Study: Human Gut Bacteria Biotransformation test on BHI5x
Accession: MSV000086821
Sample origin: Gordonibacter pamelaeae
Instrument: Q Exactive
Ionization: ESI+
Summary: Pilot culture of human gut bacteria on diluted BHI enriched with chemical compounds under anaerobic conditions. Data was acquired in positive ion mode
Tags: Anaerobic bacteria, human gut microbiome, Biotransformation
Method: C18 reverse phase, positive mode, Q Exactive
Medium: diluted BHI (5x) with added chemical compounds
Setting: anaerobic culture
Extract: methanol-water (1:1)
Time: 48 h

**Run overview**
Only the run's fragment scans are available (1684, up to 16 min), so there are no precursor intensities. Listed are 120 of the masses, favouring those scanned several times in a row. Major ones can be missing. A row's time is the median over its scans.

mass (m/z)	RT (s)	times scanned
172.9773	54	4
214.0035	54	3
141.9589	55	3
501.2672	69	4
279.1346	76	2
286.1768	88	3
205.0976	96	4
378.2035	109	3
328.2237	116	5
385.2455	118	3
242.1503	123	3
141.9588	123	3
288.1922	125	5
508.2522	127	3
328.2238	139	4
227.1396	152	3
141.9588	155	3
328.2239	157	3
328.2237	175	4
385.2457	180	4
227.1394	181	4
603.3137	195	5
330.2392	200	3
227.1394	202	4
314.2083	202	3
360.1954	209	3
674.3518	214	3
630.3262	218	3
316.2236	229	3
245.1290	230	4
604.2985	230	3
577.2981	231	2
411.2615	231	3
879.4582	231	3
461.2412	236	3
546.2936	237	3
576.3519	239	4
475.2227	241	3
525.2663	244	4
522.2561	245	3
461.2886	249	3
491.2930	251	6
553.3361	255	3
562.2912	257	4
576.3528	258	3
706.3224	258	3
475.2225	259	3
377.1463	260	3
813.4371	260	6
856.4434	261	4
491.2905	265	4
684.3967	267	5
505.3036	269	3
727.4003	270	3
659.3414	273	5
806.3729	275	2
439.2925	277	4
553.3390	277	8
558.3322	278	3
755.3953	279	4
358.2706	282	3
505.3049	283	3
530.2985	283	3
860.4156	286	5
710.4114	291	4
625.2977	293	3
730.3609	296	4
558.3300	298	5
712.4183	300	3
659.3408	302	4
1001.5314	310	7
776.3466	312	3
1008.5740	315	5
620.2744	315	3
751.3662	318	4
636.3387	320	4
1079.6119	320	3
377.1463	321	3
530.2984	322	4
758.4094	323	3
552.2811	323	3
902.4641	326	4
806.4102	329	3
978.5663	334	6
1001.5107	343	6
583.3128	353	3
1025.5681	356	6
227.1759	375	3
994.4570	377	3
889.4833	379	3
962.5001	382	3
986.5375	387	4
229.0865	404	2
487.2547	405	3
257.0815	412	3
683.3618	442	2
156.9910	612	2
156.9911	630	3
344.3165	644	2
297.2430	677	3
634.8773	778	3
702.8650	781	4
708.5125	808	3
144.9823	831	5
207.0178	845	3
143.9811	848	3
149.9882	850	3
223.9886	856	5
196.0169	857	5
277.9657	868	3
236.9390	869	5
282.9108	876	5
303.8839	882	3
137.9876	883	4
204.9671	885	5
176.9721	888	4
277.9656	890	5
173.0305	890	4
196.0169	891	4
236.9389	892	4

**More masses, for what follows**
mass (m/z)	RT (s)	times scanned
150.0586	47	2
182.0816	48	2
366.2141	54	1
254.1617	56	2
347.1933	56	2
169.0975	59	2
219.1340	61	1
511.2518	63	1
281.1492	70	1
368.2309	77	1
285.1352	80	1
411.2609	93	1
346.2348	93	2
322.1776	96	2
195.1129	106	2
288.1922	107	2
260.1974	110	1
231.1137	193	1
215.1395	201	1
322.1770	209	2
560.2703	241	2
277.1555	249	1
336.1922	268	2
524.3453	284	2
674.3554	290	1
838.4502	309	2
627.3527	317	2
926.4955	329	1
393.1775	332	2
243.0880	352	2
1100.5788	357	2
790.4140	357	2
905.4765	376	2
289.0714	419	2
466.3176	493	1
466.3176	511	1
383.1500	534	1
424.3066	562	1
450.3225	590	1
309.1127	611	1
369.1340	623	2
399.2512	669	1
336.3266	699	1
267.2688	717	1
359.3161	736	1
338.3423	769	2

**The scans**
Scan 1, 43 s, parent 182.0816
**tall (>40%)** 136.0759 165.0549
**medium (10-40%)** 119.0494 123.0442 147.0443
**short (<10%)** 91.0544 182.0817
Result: Level 2: Tyrosine | C9H11NO3 | [M+H]+ | NC(Cc1ccc(O)cc1)C(=O)O. Compound class: Carboxylic acids and derivatives.
Assigned peaks:
- 91.0544 C7H7+ (C2H5NO3 lost)
- 119.0494 C8H7O+ (CH5NO2 lost)
- 123.0442 C7H7O2+ (C2H5NO lost)
- 136.0759 C8H10NO+ (CH2O2 lost)
- 147.0443 C9H7O2+ (H2O + NH3 lost)
- 165.0549 C9H9O3+ (NH3 lost)
- 182.0817 precursor

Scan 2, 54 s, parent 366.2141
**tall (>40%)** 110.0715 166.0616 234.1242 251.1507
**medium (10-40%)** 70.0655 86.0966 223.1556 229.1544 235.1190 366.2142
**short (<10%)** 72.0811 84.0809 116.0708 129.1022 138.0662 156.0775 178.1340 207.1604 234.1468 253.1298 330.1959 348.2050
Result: Tentatively CC(C)CC(N)C(=O)NC(Cc1cnc[nH]1)C(=O)N1CCCC1C(=O)O or a related isomer (C17H27N5O4, [M+H]+).
Assigned peaks:
- 70.0655 C4H8N+
- 72.0811 C4H10N+
- 86.0966 C5H12N+
- 110.0715 C5H8N3+
- 138.0662 C6H8N3O+
- 156.0775 C6H10N3O2+
- 166.0616 C7H8N3O2+
- 178.1340 C10H16N3+
- 223.1556 C11H19N4O+
- 229.1544 C11H21N2O3+
- 234.1242 C12H16N3O2+
- 235.1190 C11H15N4O2+
- 251.1507 C12H19N4O2+
- 253.1298 C11H17N4O3+
- 366.2142 precursor
Structure candidates for C17H27N5O4 [M+H]+, most likely first:
- CC(C)CC(N)C(=O)NC(Cc1cnc[nH]1)C(=O)N1CCCC1C(=O)O (0.39)
- CCC(C)C(N)C(=O)NC(Cc1cnc[nH]1)C(=O)N1CCCC1C(=O)O (0.17)
- none of these (0.44)

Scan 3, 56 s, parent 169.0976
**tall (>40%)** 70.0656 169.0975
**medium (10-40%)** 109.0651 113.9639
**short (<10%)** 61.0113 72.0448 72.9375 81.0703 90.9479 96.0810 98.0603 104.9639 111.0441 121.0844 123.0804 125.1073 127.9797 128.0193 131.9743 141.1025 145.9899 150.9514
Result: Tentatively Cyclo(-Ala-Pro), CC1N=C(O)C2CCCN2C1=O (C8H12N2O2, [M+H]+).
Assigned peaks:
- 70.0656 C4H8N+ (C4H5NO2 lost)
- 72.0448 C3H6NO+ (C5H7NO lost)
- 81.0703 C6H9+ (C2H4N2O2 lost)
- 98.0603 C5H8NO+ (C3H5NO lost)
- 109.0651 C7H9O+ (CH4N2O lost)
- 111.0441 C6H7O2+ (C2H6N2 lost)
- 141.1025 C7H13N2O+ (CO lost)
- 169.0975 precursor
Structure candidates for C8H12N2O2 [M+H]+, most likely first:
- Cyclo(-Ala-Pro), CC1N=C(O)C2CCCN2C1=O (0.69)
- none of these (0.31)

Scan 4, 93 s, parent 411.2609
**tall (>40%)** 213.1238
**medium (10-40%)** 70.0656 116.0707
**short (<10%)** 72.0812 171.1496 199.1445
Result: [M+H]+ of C20H34N4O5; probably CC(C)C(N)C(=O)NC(C(=O)N1CCCC1C(=O)N1CCCC1C(=O)O)C(C)C or a near isomer. Likely class: Polypeptides.
Assigned peaks:
- 70.0656 C4H8N+
- 72.0812 C4H10N+
- 116.0707 C5H10NO2+
- 171.1496 C9H19N2O+
- 213.1238 C10H17N2O3+

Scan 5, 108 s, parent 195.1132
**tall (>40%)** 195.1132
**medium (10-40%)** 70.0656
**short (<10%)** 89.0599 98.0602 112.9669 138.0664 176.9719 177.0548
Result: Tentatively O=C1C2CCCN2C(=O)C2CCCN12 or a related isomer (C10H14N2O2, [M+H]+). Likely class: Carboxylic acids and derivatives.
Assigned peaks:
- 70.0656 C4H8N+
- 98.0602 C5H8NO+ (C5H7NO lost)
- 195.1132 precursor

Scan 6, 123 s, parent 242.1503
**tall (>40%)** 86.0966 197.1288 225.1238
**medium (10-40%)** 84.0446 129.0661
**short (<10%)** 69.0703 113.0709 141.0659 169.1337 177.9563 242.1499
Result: Tentatively CC(C)CC1NC(=O)C(CCC(N)=O)NC1=O or a related isomer (C11H19N3O3, [M+H]+). Likely class: Carboxylic acids and derivatives.
Assigned peaks:
- 84.0446 C4H6NO+
- 86.0966 C5H12N+
- 129.0661 C5H9N2O2+
- 141.0659 C6H9N2O2+
- 197.1288 C10H17N2O2+ (CH3NO lost)
- 225.1238 C11H17N2O3+ (NH3 lost)
- 242.1499 precursor

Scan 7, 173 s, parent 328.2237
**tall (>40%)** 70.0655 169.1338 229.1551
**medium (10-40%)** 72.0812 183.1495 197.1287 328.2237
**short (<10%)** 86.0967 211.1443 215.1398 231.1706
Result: Tentatively Diprotin B, CC(C)CC(NC(=O)C1CCCN1C(=O)C(N)C(C)C)C(=O)O or a related isomer (C16H29N3O4, [M+H]+). Likely class: Carboxylic acids and derivatives.
Assigned peaks:
- 70.0655 C4H8N+
- 72.0812 C4H10N+
- 86.0967 C5H12N+
- 169.1338 C9H17N2O+
- 183.1495 C10H19N2O+
- 197.1287 C10H17N2O2+
- 211.1443 C11H19N2O2+
- 229.1551 C11H21N2O3+ (C5H9NO lost)
- 231.1706 C11H23N2O3+ (C5H7NO lost)
- 328.2237 precursor
Structure candidates for C16H29N3O4 [M+H]+, most likely first:
- Diprotin B, CC(C)CC(NC(=O)C1CCCN1C(=O)C(N)C(C)C)C(=O)O (0.30)
- CCC(C)C(NC(=O)C1CCCN1C(=O)C(N)C(C)C)C(=O)O (0.11)
- none of these (0.59)

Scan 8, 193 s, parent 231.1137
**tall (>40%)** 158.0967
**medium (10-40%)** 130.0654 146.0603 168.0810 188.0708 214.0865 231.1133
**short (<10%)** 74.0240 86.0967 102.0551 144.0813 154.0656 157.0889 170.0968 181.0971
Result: Tetrahydroharman-3-carboxylic acid, C13H14N2O2, [M+H]+, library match (level 2). SMILES CC1NC(C(=O)O)Cc2c1[nH]c1ccccc21. Compound class: Alkaloids and derivatives / Harmala alkaloids.
Assigned peaks:
- 74.0240 C2H4NO2+
- 102.0551 C4H8NO2+
- 130.0654 C9H8N+ indolylmethyl (quinolinium)
- 144.0813 C10H10N+ (C3H5NO2 lost)
- 146.0603 C9H8NO+ (C4H7NO lost)
- 154.0656 C11H8N+ (C2H7NO2 lost)
- 158.0967 C11H12N+ (C2H3NO2 lost)
- 168.0810 C12H10N+ (CH5NO2 lost)
- 170.0968 C12H12N+ (CH3NO2 lost)
- 188.0708 C11H10NO2+ (C2H5N lost)
- 214.0865 C13H12NO2+ (NH3 lost)
- 231.1133 precursor

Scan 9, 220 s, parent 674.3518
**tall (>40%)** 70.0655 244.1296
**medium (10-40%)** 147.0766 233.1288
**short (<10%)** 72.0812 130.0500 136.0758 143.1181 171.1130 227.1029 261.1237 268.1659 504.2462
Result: Tentatively CC(N)C(=O)NC(C(=O)N1CCCC1C(=O)NC(Cc1ccc(O)cc1)C(=O)N1CCCC1C(=O)NC(CCC(N)=O)C(=O)O)C(C)C or a related isomer (C32H47N7O9, [M+H]+). Likely class: Carboxylic acids and derivatives.
Assigned peaks:
- 70.0655 C4H8N+
- 130.0500 C5H8NO3+
- 147.0766 C5H11N2O3+
- 227.1029 C10H15N2O4+
- 233.1288 C13H17N2O2+
- 244.1296 C10H18N3O4+
- 261.1237 C14H17N2O3+
- 504.2462 C24H34N5O7+
Structure candidates for C32H47N7O9 [M+H]+, most likely first:
- CC(N)C(=O)NC(C(=O)N1CCCC1C(=O)NC(Cc1ccc(O)cc1)C(=O)N1CCCC1C(=O)NC(CCC(N)=O)C(=O)O)C(C)C (0.47)
- none of these (0.53)

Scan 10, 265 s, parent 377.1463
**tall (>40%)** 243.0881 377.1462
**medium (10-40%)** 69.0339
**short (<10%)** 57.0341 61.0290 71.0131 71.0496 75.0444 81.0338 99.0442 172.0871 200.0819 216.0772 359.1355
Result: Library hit: Riboflavin; C17H20N4O6; [M+H]+; Cc1cc2nc3c(O)nc(=O)nc-3n(CC(O)C(O)C(O)CO)c2cc1C. Class: Organoheterocyclic compounds > Pteridines and derivatives.
Assigned peaks:
- 57.0341 C3H5O+
- 61.0290 C2H5O2+
- 69.0339 C4H5O+
- 71.0131 C3H3O2+
- 71.0496 C4H7O+
- 75.0444 C3H7O2+
- 81.0338 C5H5O+
- 99.0442 C5H7O2+
- 172.0871 C10H10N3+
- 200.0819 C11H10N3O+
- 216.0772 C11H10N3O2+
- 243.0881 C12H11N4O2+ from *n1c2nc(=O)nc(O)c-2nc2cc(C)c(C)cc21
- 359.1355 C17H19N4O5+ (H2O lost)
- 377.1462 precursor

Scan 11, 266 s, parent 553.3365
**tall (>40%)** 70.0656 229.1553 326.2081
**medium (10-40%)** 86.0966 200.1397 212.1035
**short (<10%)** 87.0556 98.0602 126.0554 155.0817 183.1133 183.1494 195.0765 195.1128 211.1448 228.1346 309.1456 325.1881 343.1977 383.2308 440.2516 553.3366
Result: Tentatively CCC(C)C(NC(=O)C(N)CC(N)=O)C(=O)N1CCCC1C(=O)N1CCCC1C(=O)NC(CC(C)C)C(=O)O or a related isomer (C26H44N6O7, [M+H]+). Likely class: Polypeptides. A better scan would help confirm this.
Assigned peaks:
- 70.0656 C4H8N+
- 86.0966 C5H12N+
- 87.0556 C3H7N2O+
- 98.0602 C5H8NO+
- 126.0554 C6H8NO2+
- 155.0817 C7H11N2O2+
- 183.1494 C10H19N2O+
- 195.0765 C9H11N2O3+
- 195.1128 C10H15N2O2+
- 200.1397 C9H18N3O2+
- 211.1448 C11H19N2O2+
- 212.1035 C9H14N3O3+
- 228.1346 C10H18N3O3+
- 229.1553 C11H21N2O3+
- 309.1456 C15H21N2O5+
- 325.1881 C15H25N4O4+
- 326.2081 C16H28N3O4+
- 343.1977 C15H27N4O5+
- 553.3366 precursor
Structure candidates for C26H44N6O7 [M+H]+, most likely first:
- CCC(C)C(NC(=O)C(N)CC(N)=O)C(=O)N1CCCC1C(=O)N1CCCC1C(=O)NC(CC(C)C)C(=O)O (0.28)
- CCC(C)C(NC(=O)C1CCCN1C(=O)C1CCCN1C(=O)C(NC(=O)C(N)CC(N)=O)C(C)CC)C(=O)O (in silico) (0.08)
- none of these (0.64)

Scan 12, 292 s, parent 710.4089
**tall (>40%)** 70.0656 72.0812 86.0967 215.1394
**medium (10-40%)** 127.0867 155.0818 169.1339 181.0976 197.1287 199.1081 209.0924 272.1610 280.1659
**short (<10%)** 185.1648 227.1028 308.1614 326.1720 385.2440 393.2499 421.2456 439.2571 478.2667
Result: [M+H]+ of C33H55N7O10; probably CC(C)CC(NC(=O)C(NC(=O)C1CCCN1C(=O)C(N)CCC(=O)O)C(C)C)C(=O)NCC(=O)N1CCCC1C(=O)NC(C(=O)O)C(C)C or a near isomer.
Assigned peaks:
- 70.0656 C4H8N+
- 72.0812 C4H10N+
- 86.0967 C5H12N+
- 127.0867 C6H11N2O+
- 155.0818 C7H11N2O2+
- 169.1339 C9H17N2O+
- 181.0976 C9H13N2O2+
- 185.1648 C10H21N2O+
- 197.1287 C10H17N2O2+
- 199.1081 C9H15N2O3+
- 209.0924 C10H13N2O3+
- 215.1394 C10H19N2O3+
- 227.1028 C10H15N2O4+
- 272.1610 C12H22N3O4+
- 280.1659 C14H22N3O3+
- 421.2456 C21H33N4O5+

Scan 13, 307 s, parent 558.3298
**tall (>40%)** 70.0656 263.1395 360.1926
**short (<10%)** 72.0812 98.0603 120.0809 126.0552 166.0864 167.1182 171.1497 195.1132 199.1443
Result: [M+H]+ of C29H43N5O6; probably CC(C)C(N)C(=O)NC(C(=O)N1CCCC1C(=O)N1CCCC1C(=O)NC(Cc1ccccc1)C(=O)O)C(C)C or a near isomer. Likely class: Polypeptides.
Assigned peaks:
- 70.0656 C4H8N+
- 72.0812 C4H10N+
- 98.0603 C5H8NO+
- 126.0552 C6H8NO2+
- 171.1497 C9H19N2O+
- 195.1132 C10H15N2O2+
- 199.1443 C10H19N2O2+
- 263.1395 C14H19N2O3+
- 360.1926 C19H26N3O4+

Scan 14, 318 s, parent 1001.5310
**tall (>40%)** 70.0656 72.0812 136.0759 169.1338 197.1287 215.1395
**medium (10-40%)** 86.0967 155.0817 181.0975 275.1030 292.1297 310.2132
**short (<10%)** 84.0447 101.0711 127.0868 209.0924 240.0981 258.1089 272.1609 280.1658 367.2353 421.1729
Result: [M+H]+ of C47H72N10O14; probably CC(C)CC(NC(=O)C(NC(=O)C1CCCN1C(=O)C(CCC(=O)O)NC(=O)C(CCC(N)=O)NC(=O)C(N)Cc1ccc(O)cc1)C(C)C)C(=O)NCC(=O)N1CCCC1C(=O)NC(C(=O)O)C(C)C or a near isomer. Likely class: Carboxylic acids and derivatives.
Assigned peaks:
- 70.0656 C4H8N+
- 72.0812 C4H10N+
- 84.0447 C4H6NO+
- 86.0967 C5H12N+
- 101.0711 C4H9N2O+
- 127.0868 C6H11N2O+
- 136.0759 C8H10NO+
- 155.0817 C7H11N2O2+
- 169.1338 C9H17N2O+
- 181.0975 C9H13N2O2+
- 197.1287 C10H17N2O2+
- 209.0924 C10H13N2O3+
- 215.1395 C10H19N2O3+
- 240.0981 C10H14N3O4+
- 258.1089 C10H16N3O5+
- 272.1609 C12H22N3O4+
- 275.1030 C14H15N2O4+
- 280.1658 C14H22N3O3+
- 292.1297 C14H18N3O4+
- 310.2132 C16H28N3O3+

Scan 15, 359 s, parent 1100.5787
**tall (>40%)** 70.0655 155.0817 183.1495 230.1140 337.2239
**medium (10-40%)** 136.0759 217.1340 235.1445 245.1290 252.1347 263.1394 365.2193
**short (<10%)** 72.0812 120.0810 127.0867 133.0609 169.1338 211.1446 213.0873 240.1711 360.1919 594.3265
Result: Tentatively CCC(C)C(NC(=O)C1CCCN1C(=O)CNC(=O)C1CCCN1C(=O)C(Cc1ccccc1)NC(=O)C1CCCN1C(=O)C(Cc1ccc(O)cc1)NC(=O)C(N)C(C)C)C(=O)N1CCCC1C(=O)NC(CC(N)=O)C(=O)O or a related isomer (C55H77N11O13, [M+H]+). Likely class: Carboxylic acids and derivatives.
Assigned peaks:
- 70.0655 C4H8N+
- 72.0812 C4H10N+
- 120.0810 C8H10N+
- 127.0867 C6H11N2O+
- 136.0759 C8H10NO+
- 155.0817 C7H11N2O2+
- 183.1495 C10H19N2O+
- 211.1446 C11H19N2O2+
- 213.0873 C9H13N2O4+
- 217.1340 C13H17N2O+
- 230.1140 C9H16N3O4+
- 235.1445 C13H19N2O2+
- 240.1711 C12H22N3O2+
- 245.1290 C14H17N2O2+
- 252.1347 C12H18N3O3+
- 263.1394 C14H19N2O3+
- 337.2239 C17H29N4O3+

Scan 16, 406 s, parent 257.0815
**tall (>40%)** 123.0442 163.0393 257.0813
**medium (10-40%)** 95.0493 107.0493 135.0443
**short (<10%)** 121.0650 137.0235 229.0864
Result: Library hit: Dihydrodaidzein; C15H12O4; [M+H]+; O=C1c2ccc(O)cc2OCC1c1ccc(O)cc1. Compound class: Phenylpropanoids and polyketides / Isoflavonoids.
Assigned peaks:
- 95.0493 C6H7O+ from *c1ccc(O)cc1
- 107.0493 C7H7O+
- 121.0650 C8H9O+
- 123.0442 C7H7O2+
- 135.0443 C8H7O2+
- 137.0235 C7H5O3+
- 163.0393 C9H7O3+ from *C1COc2cc(O)ccc2C1=O
- 229.0864 C14H13O3+ (CO lost)
- 257.0813 precursor

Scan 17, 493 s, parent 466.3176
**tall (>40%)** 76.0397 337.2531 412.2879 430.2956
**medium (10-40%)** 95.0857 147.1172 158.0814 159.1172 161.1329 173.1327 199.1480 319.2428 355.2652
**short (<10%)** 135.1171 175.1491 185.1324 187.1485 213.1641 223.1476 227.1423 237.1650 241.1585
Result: Tentatively glycohyocholic acid, CC(CCC(=O)NCC(=O)O)C1CCC2C3C(O)C(O)C4CC(O)CCC4(C)C3CCC12C (C26H43NO6, [M+H]+). Likely class: Steroids and steroid derivatives.
Assigned peaks:
- 76.0397 C2H6NO2+
- 95.0857 C7H11+
- 135.1171 C10H15+
- 147.1172 C11H15+
- 158.0814 C7H12NO3+
- 159.1172 C12H15+
- 161.1329 C12H17+
- 173.1327 C13H17+
- 175.1491 C13H19+
- 185.1324 C14H17+
- 187.1485 C14H19+
- 199.1480 C15H19+
- 213.1641 C16H21+
- 223.1476 C17H19+
- 237.1650 C18H21+
- 241.1585 C17H21O+
- 319.2428 C24H31+
- 337.2531 C24H33O+
- 430.2956 C26H40NO4+ (2 H2O lost)
Structure candidates for C26H43NO6 [M+H]+, most likely first:
- glycohyocholic acid, CC(CCC(=O)NCC(=O)O)C1CCC2C3C(O)C(O)C4CC(O)CCC4(C)C3CCC12C (0.68)
- none of these (0.32)

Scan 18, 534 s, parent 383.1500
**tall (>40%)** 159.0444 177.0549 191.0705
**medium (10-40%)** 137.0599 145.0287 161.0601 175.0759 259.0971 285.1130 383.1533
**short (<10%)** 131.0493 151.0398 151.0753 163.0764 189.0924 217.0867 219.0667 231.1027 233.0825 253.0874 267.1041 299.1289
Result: Tentatively COc1cc(C=CC(=O)CC(=O)C=Cc2ccc(OC)c(OC)c2)ccc1O or a related isomer (C22H22O6, [M+H]+).
Assigned peaks:
- 131.0493 C9H7O+
- 137.0599 C8H9O2+
- 145.0287 C9H5O2+
- 151.0753 C9H11O2+
- 159.0444 C10H7O2+
- 161.0601 C10H9O2+
- 175.0759 C11H11O2+
- 177.0549 C10H9O3+
- 191.0705 C11H11O3+
- 259.0971 C15H15O4+
- 285.1130 C17H17O4+ (C5H6O2 lost)
- 383.1533 precursor
Structure candidates for C22H22O6 [M+H]+, most likely first:
- COc1cc(C=CC(=O)CC(=O)C=Cc2ccc(OC)c(OC)c2)ccc1O (0.19)
- COc1cc(C=CC(=O)CC(=O)C=Cc2cc(C)c(O)c(OC)c2)ccc1O (0.17)
- 1,8-bis(4-hydroxy-3-methoxyphenyl)octa-1,6-diene-3,5-dione, COc1cc(C=CC(=O)CC(=O)C=CCc2ccc(O)c(OC)c2)ccc1O (0.10)
- COC1=CC(C=CC(=O)C=C(O)C=Cc2ccc(O)c(OC)c2)=CCC=C1O (0.05)
- COc1cc(C=CC(=O)CC(=O)C(C)=Cc2ccc(O)c(OC)c2)ccc1O (in silico) (0.03)
- none of these (0.46)

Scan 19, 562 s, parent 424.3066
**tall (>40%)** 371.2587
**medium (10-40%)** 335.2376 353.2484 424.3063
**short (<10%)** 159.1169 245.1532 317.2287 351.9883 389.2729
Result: Tentatively 3-Dehydrocholic acid, CC(CCC(=O)O)C1CCC2C3C(O)CC4CC(=O)CCC4(C)C3CC(O)C12C (C24H38O5, [M+NH4]+). Likely class: Steroids and steroid derivatives.
Assigned peaks:
- 335.2376 C24H31O+
- 353.2484 C24H33O2+
- 371.2587 C24H35O3+ (2 H2O + NH3 lost)
- 424.3063 precursor
Structure candidates for C24H38O5 [M+NH4]+, most likely first:
- 3-Dehydrocholic acid, CC(CCC(=O)O)C1CCC2C3C(O)CC4CC(=O)CCC4(C)C3CC(O)C12C (0.68)
- none of these (0.32)

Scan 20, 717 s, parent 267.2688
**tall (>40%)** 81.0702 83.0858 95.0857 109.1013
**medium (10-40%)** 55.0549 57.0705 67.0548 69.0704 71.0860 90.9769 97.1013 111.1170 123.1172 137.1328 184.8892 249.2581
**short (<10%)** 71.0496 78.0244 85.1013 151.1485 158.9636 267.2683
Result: Tentatively the lipid FOH 18:2 (C18H34O, [M+H]+).
Assigned peaks:
- 55.0549 C4H7+
- 57.0705 C4H9+
- 67.0548 C5H7+
- 69.0704 C5H9+
- 71.0496 C4H7O+
- 71.0860 C5H11+
- 81.0702 C6H9+
- 83.0858 C6H11+
- 85.1013 C6H13+
- 95.0857 C7H11+
- 97.1013 C7H13+
- 109.1013 C8H13+
- 111.1170 C8H15+
- 123.1172 C9H15+
- 137.1328 C10H17+
- 151.1485 C11H19+
- 249.2581 C18H33+ (H2O lost)
- 267.2683 precursor

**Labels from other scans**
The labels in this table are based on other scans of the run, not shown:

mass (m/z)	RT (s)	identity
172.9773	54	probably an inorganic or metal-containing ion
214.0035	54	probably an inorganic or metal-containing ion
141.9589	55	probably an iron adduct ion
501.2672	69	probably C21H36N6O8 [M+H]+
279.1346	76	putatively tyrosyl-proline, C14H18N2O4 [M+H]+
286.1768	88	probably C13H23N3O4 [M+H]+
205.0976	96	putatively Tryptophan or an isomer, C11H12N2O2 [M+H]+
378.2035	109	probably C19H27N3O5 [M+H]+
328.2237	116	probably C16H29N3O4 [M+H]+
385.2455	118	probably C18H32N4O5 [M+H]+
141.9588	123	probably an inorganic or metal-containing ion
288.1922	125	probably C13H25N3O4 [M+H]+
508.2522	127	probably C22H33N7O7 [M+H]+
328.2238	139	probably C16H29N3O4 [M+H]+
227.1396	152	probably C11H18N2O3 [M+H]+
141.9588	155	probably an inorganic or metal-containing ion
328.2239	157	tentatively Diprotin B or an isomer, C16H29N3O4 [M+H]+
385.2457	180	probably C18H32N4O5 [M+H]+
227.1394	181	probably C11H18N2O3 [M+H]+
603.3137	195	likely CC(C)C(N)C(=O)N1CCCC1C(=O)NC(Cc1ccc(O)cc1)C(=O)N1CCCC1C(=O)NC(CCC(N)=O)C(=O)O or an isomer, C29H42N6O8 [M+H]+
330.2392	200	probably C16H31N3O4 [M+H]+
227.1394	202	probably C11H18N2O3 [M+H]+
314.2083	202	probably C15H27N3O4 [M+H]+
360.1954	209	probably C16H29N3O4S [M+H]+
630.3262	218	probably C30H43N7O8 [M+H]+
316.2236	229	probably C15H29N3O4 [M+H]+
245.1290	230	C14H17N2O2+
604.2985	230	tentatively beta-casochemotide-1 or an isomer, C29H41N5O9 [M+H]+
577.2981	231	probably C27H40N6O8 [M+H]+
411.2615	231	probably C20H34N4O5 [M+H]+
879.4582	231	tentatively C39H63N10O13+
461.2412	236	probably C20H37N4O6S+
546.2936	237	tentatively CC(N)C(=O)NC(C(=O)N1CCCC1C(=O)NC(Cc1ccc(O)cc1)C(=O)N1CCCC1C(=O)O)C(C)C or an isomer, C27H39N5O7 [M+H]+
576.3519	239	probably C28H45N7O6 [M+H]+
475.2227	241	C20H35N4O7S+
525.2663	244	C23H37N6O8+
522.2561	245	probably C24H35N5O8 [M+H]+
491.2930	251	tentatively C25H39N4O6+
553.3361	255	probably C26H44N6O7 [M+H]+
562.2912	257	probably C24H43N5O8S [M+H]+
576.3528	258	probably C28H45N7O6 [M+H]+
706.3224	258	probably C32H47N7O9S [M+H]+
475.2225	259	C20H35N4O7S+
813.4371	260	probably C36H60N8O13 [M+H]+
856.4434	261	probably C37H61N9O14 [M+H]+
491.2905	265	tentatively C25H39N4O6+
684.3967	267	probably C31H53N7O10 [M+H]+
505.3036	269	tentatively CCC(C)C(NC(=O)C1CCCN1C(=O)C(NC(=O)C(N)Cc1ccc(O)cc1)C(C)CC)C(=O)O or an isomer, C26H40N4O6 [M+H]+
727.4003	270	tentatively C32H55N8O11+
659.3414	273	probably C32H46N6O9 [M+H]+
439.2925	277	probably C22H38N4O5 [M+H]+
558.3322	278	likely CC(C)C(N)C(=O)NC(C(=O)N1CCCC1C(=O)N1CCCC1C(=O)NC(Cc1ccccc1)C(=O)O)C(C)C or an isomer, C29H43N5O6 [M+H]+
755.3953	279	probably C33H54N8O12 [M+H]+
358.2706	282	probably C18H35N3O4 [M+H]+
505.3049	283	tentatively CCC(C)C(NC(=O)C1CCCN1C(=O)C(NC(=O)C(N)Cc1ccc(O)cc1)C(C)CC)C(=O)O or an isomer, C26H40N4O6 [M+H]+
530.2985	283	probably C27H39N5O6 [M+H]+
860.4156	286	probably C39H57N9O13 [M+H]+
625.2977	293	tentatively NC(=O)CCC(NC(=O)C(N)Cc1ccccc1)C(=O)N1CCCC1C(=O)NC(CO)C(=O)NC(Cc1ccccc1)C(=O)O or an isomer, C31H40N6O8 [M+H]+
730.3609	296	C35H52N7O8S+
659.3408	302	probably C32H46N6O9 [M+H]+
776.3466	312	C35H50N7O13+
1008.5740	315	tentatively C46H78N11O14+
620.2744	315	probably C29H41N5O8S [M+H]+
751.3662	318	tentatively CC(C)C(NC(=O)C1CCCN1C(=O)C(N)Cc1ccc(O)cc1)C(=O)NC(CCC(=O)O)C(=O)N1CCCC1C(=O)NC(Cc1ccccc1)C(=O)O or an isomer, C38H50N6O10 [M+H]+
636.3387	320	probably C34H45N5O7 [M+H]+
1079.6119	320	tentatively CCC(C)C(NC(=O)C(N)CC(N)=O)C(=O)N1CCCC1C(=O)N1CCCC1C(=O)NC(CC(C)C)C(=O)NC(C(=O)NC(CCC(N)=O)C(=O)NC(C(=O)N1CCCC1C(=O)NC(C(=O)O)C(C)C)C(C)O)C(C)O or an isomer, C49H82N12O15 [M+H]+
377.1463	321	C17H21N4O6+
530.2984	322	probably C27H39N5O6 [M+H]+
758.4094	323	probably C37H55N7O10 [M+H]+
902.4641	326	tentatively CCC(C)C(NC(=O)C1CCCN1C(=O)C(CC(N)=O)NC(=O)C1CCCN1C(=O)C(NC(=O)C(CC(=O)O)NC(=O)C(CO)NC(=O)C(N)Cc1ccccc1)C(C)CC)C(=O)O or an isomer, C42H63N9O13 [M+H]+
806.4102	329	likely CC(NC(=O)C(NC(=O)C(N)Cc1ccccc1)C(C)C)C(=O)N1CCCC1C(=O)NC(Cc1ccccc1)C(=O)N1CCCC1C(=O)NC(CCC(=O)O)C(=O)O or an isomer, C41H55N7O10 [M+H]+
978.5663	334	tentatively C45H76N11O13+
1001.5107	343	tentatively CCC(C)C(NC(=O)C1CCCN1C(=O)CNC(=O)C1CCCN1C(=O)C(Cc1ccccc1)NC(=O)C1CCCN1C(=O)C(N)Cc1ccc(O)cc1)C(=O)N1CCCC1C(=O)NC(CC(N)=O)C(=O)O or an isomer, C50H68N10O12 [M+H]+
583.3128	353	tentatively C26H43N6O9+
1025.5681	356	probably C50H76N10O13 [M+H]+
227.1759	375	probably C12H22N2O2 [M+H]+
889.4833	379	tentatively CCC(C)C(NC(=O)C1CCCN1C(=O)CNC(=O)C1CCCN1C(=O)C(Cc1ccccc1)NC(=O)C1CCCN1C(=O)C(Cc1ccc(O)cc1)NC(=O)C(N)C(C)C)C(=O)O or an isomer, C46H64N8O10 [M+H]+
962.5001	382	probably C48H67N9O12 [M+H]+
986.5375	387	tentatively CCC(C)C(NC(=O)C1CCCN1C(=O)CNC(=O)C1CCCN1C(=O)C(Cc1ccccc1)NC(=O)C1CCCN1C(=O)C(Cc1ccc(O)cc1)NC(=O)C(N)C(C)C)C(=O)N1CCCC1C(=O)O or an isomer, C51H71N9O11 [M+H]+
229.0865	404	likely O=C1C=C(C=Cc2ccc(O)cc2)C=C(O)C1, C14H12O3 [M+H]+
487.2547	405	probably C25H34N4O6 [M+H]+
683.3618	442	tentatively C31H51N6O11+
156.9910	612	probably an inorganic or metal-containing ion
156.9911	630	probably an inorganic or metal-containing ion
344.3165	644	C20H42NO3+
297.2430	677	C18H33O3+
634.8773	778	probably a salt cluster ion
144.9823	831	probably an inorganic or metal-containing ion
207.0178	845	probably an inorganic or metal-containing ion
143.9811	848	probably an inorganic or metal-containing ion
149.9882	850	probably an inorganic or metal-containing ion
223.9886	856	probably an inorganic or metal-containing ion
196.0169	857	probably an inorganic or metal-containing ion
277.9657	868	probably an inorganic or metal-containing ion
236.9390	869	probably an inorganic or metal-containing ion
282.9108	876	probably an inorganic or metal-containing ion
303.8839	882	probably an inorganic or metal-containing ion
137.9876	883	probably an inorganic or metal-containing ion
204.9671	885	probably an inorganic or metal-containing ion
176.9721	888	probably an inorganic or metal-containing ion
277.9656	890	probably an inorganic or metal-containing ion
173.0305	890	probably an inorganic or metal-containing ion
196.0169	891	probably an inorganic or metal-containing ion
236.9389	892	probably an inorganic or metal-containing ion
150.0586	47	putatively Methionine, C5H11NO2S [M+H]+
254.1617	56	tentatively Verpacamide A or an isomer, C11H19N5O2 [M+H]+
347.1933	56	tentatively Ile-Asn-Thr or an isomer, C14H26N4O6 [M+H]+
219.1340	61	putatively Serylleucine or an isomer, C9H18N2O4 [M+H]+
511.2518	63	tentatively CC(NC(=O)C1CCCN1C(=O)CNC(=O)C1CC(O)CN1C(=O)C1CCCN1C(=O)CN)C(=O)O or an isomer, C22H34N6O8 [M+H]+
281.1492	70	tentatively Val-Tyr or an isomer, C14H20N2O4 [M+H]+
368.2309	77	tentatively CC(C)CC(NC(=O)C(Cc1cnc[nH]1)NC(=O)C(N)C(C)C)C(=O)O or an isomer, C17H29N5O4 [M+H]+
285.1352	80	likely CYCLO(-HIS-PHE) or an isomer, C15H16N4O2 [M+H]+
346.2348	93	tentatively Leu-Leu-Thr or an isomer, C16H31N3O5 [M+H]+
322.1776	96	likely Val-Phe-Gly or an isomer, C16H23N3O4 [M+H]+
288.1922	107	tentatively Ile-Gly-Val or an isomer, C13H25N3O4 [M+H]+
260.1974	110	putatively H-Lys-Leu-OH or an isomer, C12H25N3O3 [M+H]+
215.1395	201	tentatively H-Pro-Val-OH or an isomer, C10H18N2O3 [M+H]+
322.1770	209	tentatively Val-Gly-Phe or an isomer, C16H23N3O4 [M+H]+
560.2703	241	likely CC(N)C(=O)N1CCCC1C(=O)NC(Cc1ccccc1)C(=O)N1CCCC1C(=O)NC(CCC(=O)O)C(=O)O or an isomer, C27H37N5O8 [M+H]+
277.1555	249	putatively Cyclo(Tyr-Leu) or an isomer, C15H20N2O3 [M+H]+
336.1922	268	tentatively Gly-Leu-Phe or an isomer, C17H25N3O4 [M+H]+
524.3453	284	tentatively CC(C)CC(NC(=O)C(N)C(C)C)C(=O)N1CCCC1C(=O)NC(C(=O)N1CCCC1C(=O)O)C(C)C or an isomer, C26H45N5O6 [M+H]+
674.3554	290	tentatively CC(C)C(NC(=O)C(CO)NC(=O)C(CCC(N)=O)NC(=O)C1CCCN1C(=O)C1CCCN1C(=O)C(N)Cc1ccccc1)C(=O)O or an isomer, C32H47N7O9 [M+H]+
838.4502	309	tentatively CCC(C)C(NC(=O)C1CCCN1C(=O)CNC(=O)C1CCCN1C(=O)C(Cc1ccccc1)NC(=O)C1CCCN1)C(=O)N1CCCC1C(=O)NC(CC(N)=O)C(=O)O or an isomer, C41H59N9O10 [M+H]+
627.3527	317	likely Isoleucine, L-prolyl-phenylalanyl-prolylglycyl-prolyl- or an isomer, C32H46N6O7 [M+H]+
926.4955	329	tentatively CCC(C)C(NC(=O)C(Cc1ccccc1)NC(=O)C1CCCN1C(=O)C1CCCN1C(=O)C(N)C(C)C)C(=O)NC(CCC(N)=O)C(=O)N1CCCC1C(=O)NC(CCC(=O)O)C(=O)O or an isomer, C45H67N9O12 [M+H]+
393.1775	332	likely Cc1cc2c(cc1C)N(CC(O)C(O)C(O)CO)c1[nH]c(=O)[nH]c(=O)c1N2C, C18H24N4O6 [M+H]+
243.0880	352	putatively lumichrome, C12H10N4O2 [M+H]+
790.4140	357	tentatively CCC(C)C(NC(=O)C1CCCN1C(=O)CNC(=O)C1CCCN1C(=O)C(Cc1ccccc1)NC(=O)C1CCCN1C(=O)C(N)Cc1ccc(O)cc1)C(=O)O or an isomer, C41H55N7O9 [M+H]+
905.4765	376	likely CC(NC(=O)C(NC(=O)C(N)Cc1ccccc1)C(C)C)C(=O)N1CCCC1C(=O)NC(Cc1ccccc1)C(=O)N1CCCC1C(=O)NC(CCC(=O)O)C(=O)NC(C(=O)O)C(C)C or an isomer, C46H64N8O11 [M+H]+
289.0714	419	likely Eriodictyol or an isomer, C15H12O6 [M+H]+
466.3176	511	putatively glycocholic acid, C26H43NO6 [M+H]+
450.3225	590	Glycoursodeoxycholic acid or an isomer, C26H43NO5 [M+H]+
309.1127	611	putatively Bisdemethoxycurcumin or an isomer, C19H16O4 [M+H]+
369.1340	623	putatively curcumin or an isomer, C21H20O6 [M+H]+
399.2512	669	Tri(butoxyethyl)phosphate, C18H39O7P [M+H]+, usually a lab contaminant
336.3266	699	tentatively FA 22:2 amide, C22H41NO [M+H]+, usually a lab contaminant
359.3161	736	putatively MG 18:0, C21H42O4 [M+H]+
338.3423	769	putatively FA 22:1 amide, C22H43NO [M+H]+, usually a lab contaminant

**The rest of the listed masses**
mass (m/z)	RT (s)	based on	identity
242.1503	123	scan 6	tentatively CC(C)CC1NC(=O)C(CCC(N)=O)NC1=O or an isomer, C11H19N3O3 [M+H]+
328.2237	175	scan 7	tentatively Diprotin B or an isomer, C16H29N3O4 [M+H]+
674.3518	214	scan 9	tentatively CC(N)C(=O)NC(C(=O)N1CCCC1C(=O)NC(Cc1ccc(O)cc1)C(=O)N1CCCC1C(=O)NC(CCC(N)=O)C(=O)O)C(C)C or an isomer, C32H47N7O9 [M+H]+
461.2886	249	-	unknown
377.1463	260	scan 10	putatively Riboflavin, C17H20N4O6 [M+H]+
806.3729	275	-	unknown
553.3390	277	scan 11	tentatively CCC(C)C(NC(=O)C(N)CC(N)=O)C(=O)N1CCCC1C(=O)N1CCCC1C(=O)NC(CC(C)C)C(=O)O or an isomer, C26H44N6O7 [M+H]+
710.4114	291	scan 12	likely CC(C)CC(NC(=O)C(NC(=O)C1CCCN1C(=O)C(N)CCC(=O)O)C(C)C)C(=O)NCC(=O)N1CCCC1C(=O)NC(C(=O)O)C(C)C or an isomer, C33H55N7O10 [M+H]+
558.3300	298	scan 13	likely CC(C)C(N)C(=O)NC(C(=O)N1CCCC1C(=O)N1CCCC1C(=O)NC(Cc1ccccc1)C(=O)O)C(C)C or an isomer, C29H43N5O6 [M+H]+
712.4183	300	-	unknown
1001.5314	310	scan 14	likely CC(C)CC(NC(=O)C(NC(=O)C1CCCN1C(=O)C(CCC(=O)O)NC(=O)C(CCC(N)=O)NC(=O)C(N)Cc1ccc(O)cc1)C(C)C)C(=O)NCC(=O)N1CCCC1C(=O)NC(C(=O)O)C(C)C or an isomer, C47H72N10O14 [M+H]+
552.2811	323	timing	probably [M+Na]+ of the molecule that gives 530.2984 (C27H39N5O6)
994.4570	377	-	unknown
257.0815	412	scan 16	putatively Dihydrodaidzein, C15H12O4 [M+H]+
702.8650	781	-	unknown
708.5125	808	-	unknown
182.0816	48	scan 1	putatively Tyrosine, C9H11NO3 [M+H]+
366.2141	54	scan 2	tentatively CC(C)CC(N)C(=O)NC(Cc1cnc[nH]1)C(=O)N1CCCC1C(=O)O or an isomer, C17H27N5O4 [M+H]+
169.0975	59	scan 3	tentatively Cyclo(-Ala-Pro), C8H12N2O2 [M+H]+
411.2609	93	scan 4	likely CC(C)C(N)C(=O)NC(C(=O)N1CCCC1C(=O)N1CCCC1C(=O)O)C(C)C or an isomer, C20H34N4O5 [M+H]+
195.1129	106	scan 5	tentatively O=C1C2CCCN2C(=O)C2CCCN12 or an isomer, C10H14N2O2 [M+H]+
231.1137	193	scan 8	putatively Tetrahydroharman-3-carboxylic acid, C13H14N2O2 [M+H]+
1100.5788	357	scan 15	tentatively CCC(C)C(NC(=O)C1CCCN1C(=O)CNC(=O)C1CCCN1C(=O)C(Cc1ccccc1)NC(=O)C1CCCN1C(=O)C(Cc1ccc(O)cc1)NC(=O)C(N)C(C)C)C(=O)N1CCCC1C(=O)NC(CC(N)=O)C(=O)O or an isomer, C55H77N11O13 [M+H]+
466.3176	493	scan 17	tentatively glycohyocholic acid, C26H43NO6 [M+H]+
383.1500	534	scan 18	tentatively COc1cc(C=CC(=O)CC(=O)C=Cc2ccc(OC)c(OC)c2)ccc1O or an isomer, C22H22O6 [M+H]+
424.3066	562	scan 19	tentatively 3-Dehydrocholic acid, C24H38O5 [M+NH4]+
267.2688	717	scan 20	tentatively FOH 18:2, C18H34O [M+H]+

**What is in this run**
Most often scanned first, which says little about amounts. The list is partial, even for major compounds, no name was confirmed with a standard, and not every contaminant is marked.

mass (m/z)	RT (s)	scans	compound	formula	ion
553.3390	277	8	tentatively CCC(C)C(NC(=O)C(N)CC(N)=O)C(=O)N1CCCC1C(=O)N1CCCC1C(=O)NC(CC(C)C)C(=O)O or an isomer	C26H44N6O7	[M+H]+
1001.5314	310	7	likely CC(C)CC(NC(=O)C(NC(=O)C1CCCN1C(=O)C(CCC(=O)O)NC(=O)C(CCC(N)=O)NC(=O)C(N)Cc1ccc(O)cc1)C(C)C)C(=O)NCC(=O)N1CCCC1C(=O)NC(C(=O)O)C(C)C or an isomer	C47H72N10O14	[M+H]+
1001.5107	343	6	tentatively CCC(C)C(NC(=O)C1CCCN1C(=O)CNC(=O)C1CCCN1C(=O)C(Cc1ccccc1)NC(=O)C1CCCN1C(=O)C(N)Cc1ccc(O)cc1)C(=O)N1CCCC1C(=O)NC(CC(N)=O)C(=O)O or an isomer	C50H68N10O12	[M+H]+
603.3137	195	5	likely CC(C)C(N)C(=O)N1CCCC1C(=O)NC(Cc1ccc(O)cc1)C(=O)N1CCCC1C(=O)NC(CCC(N)=O)C(=O)O or an isomer	C29H42N6O8	[M+H]+
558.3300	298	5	likely CC(C)C(N)C(=O)NC(C(=O)N1CCCC1C(=O)N1CCCC1C(=O)NC(Cc1ccccc1)C(=O)O)C(C)C or an isomer	C29H43N5O6	[M+H]+
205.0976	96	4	putatively Tryptophan or an isomer	C11H12N2O2	[M+H]+
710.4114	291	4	likely CC(C)CC(NC(=O)C(NC(=O)C1CCCN1C(=O)C(N)CCC(=O)O)C(C)C)C(=O)NCC(=O)N1CCCC1C(=O)NC(C(=O)O)C(C)C or an isomer	C33H55N7O10	[M+H]+
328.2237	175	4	tentatively Diprotin B or an isomer	C16H29N3O4	[M+H]+
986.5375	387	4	tentatively CCC(C)C(NC(=O)C1CCCN1C(=O)CNC(=O)C1CCCN1C(=O)C(Cc1ccccc1)NC(=O)C1CCCN1C(=O)C(Cc1ccc(O)cc1)NC(=O)C(N)C(C)C)C(=O)N1CCCC1C(=O)O or an isomer	C51H71N9O11	[M+H]+
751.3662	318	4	tentatively CC(C)C(NC(=O)C1CCCN1C(=O)C(N)Cc1ccc(O)cc1)C(=O)NC(CCC(=O)O)C(=O)N1CCCC1C(=O)NC(Cc1ccccc1)C(=O)O or an isomer	C38H50N6O10	[M+H]+
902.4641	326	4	tentatively CCC(C)C(NC(=O)C1CCCN1C(=O)C(CC(N)=O)NC(=O)C1CCCN1C(=O)C(NC(=O)C(CC(=O)O)NC(=O)C(CO)NC(=O)C(N)Cc1ccccc1)C(C)CC)C(=O)O or an isomer	C42H63N9O13	[M+H]+
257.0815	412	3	putatively Dihydrodaidzein	C15H12O4	[M+H]+
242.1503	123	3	tentatively CC(C)CC1NC(=O)C(CCC(N)=O)NC1=O or an isomer	C11H19N3O3	[M+H]+
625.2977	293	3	tentatively NC(=O)CCC(NC(=O)C(N)Cc1ccccc1)C(=O)N1CCCC1C(=O)NC(CO)C(=O)NC(Cc1ccccc1)C(=O)O or an isomer	C31H40N6O8	[M+H]+
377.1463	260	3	putatively Riboflavin	C17H20N4O6	[M+H]+
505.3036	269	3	tentatively CCC(C)C(NC(=O)C1CCCN1C(=O)C(NC(=O)C(N)Cc1ccc(O)cc1)C(C)CC)C(=O)O or an isomer	C26H40N4O6	[M+H]+
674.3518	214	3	tentatively CC(N)C(=O)NC(C(=O)N1CCCC1C(=O)NC(Cc1ccc(O)cc1)C(=O)N1CCCC1C(=O)NC(CCC(N)=O)C(=O)O)C(C)C or an isomer	C32H47N7O9	[M+H]+
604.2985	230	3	tentatively beta-casochemotide-1 or an isomer	C29H41N5O9	[M+H]+
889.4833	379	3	tentatively CCC(C)C(NC(=O)C1CCCN1C(=O)CNC(=O)C1CCCN1C(=O)C(Cc1ccccc1)NC(=O)C1CCCN1C(=O)C(Cc1ccc(O)cc1)NC(=O)C(N)C(C)C)C(=O)O or an isomer	C46H64N8O10	[M+H]+
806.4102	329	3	likely CC(NC(=O)C(NC(=O)C(N)Cc1ccccc1)C(C)C)C(=O)N1CCCC1C(=O)NC(Cc1ccccc1)C(=O)N1CCCC1C(=O)NC(CCC(=O)O)C(=O)O or an isomer	C41H55N7O10	[M+H]+
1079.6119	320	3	tentatively CCC(C)C(NC(=O)C(N)CC(N)=O)C(=O)N1CCCC1C(=O)N1CCCC1C(=O)NC(CC(C)C)C(=O)NC(C(=O)NC(CCC(N)=O)C(=O)NC(C(=O)N1CCCC1C(=O)NC(C(=O)O)C(C)C)C(C)O)C(C)O or an isomer	C49H82N12O15	[M+H]+
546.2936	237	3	tentatively CC(N)C(=O)NC(C(=O)N1CCCC1C(=O)NC(Cc1ccc(O)cc1)C(=O)N1CCCC1C(=O)O)C(C)C or an isomer	C27H39N5O7	[M+H]+
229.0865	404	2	likely O=C1C=C(C=Cc2ccc(O)cc2)C=C(O)C1	C14H12O3	[M+H]+
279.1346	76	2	putatively tyrosyl-proline	C14H18N2O4	[M+H]+
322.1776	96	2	likely Val-Phe-Gly or an isomer	C16H23N3O4	[M+H]+
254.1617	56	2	tentatively Verpacamide A or an isomer	C11H19N5O2	[M+H]+
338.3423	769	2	putatively FA 22:1 amide, usually a lab contaminant	C22H43NO	[M+H]+
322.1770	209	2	tentatively Val-Gly-Phe or an isomer	C16H23N3O4	[M+H]+
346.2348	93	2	tentatively Leu-Leu-Thr or an isomer	C16H31N3O5	[M+H]+
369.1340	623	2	putatively curcumin or an isomer	C21H20O6	[M+H]+
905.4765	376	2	likely CC(NC(=O)C(NC(=O)C(N)Cc1ccccc1)C(C)C)C(=O)N1CCCC1C(=O)NC(Cc1ccccc1)C(=O)N1CCCC1C(=O)NC(CCC(=O)O)C(=O)NC(C(=O)O)C(C)C or an isomer	C46H64N8O11	[M+H]+
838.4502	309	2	tentatively CCC(C)C(NC(=O)C1CCCN1C(=O)CNC(=O)C1CCCN1C(=O)C(Cc1ccccc1)NC(=O)C1CCCN1)C(=O)N1CCCC1C(=O)NC(CC(N)=O)C(=O)O or an isomer	C41H59N9O10	[M+H]+
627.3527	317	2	likely Isoleucine, L-prolyl-phenylalanyl-prolylglycyl-prolyl- or an isomer	C32H46N6O7	[M+H]+
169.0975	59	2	tentatively Cyclo(-Ala-Pro)	C8H12N2O2	[M+H]+
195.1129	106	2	tentatively O=C1C2CCCN2C(=O)C2CCCN12 or an isomer	C10H14N2O2	[M+H]+
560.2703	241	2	likely CC(N)C(=O)N1CCCC1C(=O)NC(Cc1ccccc1)C(=O)N1CCCC1C(=O)NC(CCC(=O)O)C(=O)O or an isomer	C27H37N5O8	[M+H]+
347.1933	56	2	tentatively Ile-Asn-Thr or an isomer	C14H26N4O6	[M+H]+
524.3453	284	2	tentatively CC(C)CC(NC(=O)C(N)C(C)C)C(=O)N1CCCC1C(=O)NC(C(=O)N1CCCC1C(=O)O)C(C)C or an isomer	C26H45N5O6	[M+H]+
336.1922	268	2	tentatively Gly-Leu-Phe or an isomer	C17H25N3O4	[M+H]+
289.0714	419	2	likely Eriodictyol or an isomer	C15H12O6	[M+H]+
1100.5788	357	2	tentatively CCC(C)C(NC(=O)C1CCCN1C(=O)CNC(=O)C1CCCN1C(=O)C(Cc1ccccc1)NC(=O)C1CCCN1C(=O)C(Cc1ccc(O)cc1)NC(=O)C(N)C(C)C)C(=O)N1CCCC1C(=O)NC(CC(N)=O)C(=O)O or an isomer	C55H77N11O13	[M+H]+
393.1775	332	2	likely Cc1cc2c(cc1C)N(CC(O)C(O)C(O)CO)c1[nH]c(=O)[nH]c(=O)c1N2C	C18H24N4O6	[M+H]+
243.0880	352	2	putatively lumichrome	C12H10N4O2	[M+H]+
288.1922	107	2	tentatively Ile-Gly-Val or an isomer	C13H25N3O4	[M+H]+
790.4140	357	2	tentatively CCC(C)C(NC(=O)C1CCCN1C(=O)CNC(=O)C1CCCN1C(=O)C(Cc1ccccc1)NC(=O)C1CCCN1C(=O)C(N)Cc1ccc(O)cc1)C(=O)O or an isomer	C41H55N7O9	[M+H]+
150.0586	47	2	putatively Methionine	C5H11NO2S	[M+H]+
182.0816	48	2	putatively Tyrosine	C9H11NO3	[M+H]+
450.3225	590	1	Glycoursodeoxycholic acid or an isomer	C26H43NO5	[M+H]+
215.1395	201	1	tentatively H-Pro-Val-OH or an isomer	C10H18N2O3	[M+H]+
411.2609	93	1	likely CC(C)C(N)C(=O)NC(C(=O)N1CCCC1C(=O)N1CCCC1C(=O)O)C(C)C or an isomer	C20H34N4O5	[M+H]+
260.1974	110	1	putatively H-Lys-Leu-OH or an isomer	C12H25N3O3	[M+H]+
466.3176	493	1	tentatively glycohyocholic acid	C26H43NO6	[M+H]+
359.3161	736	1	putatively MG 18:0	C21H42O4	[M+H]+
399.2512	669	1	Tri(butoxyethyl)phosphate, usually a lab contaminant	C18H39O7P	[M+H]+
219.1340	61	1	putatively Serylleucine or an isomer	C9H18N2O4	[M+H]+
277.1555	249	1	putatively Cyclo(Tyr-Leu) or an isomer	C15H20N2O3	[M+H]+
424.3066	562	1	tentatively 3-Dehydrocholic acid	C24H38O5	[M+NH4]+
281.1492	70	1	tentatively Val-Tyr or an isomer	C14H20N2O4	[M+H]+
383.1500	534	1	tentatively COc1cc(C=CC(=O)CC(=O)C=Cc2ccc(OC)c(OC)c2)ccc1O or an isomer	C22H22O6	[M+H]+
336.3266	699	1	tentatively FA 22:2 amide, usually a lab contaminant	C22H41NO	[M+H]+
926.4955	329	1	tentatively CCC(C)C(NC(=O)C(Cc1ccccc1)NC(=O)C1CCCN1C(=O)C1CCCN1C(=O)C(N)C(C)C)C(=O)NC(CCC(N)=O)C(=O)N1CCCC1C(=O)NC(CCC(=O)O)C(=O)O or an isomer	C45H67N9O12	[M+H]+
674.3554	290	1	tentatively CC(C)C(NC(=O)C(CO)NC(=O)C(CCC(N)=O)NC(=O)C1CCCN1C(=O)C1CCCN1C(=O)C(N)Cc1ccccc1)C(=O)O or an isomer	C32H47N7O9	[M+H]+
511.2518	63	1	tentatively CC(NC(=O)C1CCCN1C(=O)CNC(=O)C1CC(O)CN1C(=O)C1CCCN1C(=O)CN)C(=O)O or an isomer	C22H34N6O8	[M+H]+
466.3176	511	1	putatively glycocholic acid	C26H43NO6	[M+H]+
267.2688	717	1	tentatively FOH 18:2	C18H34O	[M+H]+
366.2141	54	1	tentatively CC(C)CC(N)C(=O)NC(Cc1cnc[nH]1)C(=O)N1CCCC1C(=O)O or an isomer	C17H27N5O4	[M+H]+
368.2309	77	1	tentatively CC(C)CC(NC(=O)C(Cc1cnc[nH]1)NC(=O)C(N)C(C)C)C(=O)O or an isomer	C17H29N5O4	[M+H]+
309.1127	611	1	putatively Bisdemethoxycurcumin or an isomer	C19H16O4	[M+H]+
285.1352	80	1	likely CYCLO(-HIS-PHE) or an isomer	C15H16N4O2	[M+H]+
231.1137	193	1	putatively Tetrahydroharman-3-carboxylic acid	C13H14N2O2	[M+H]+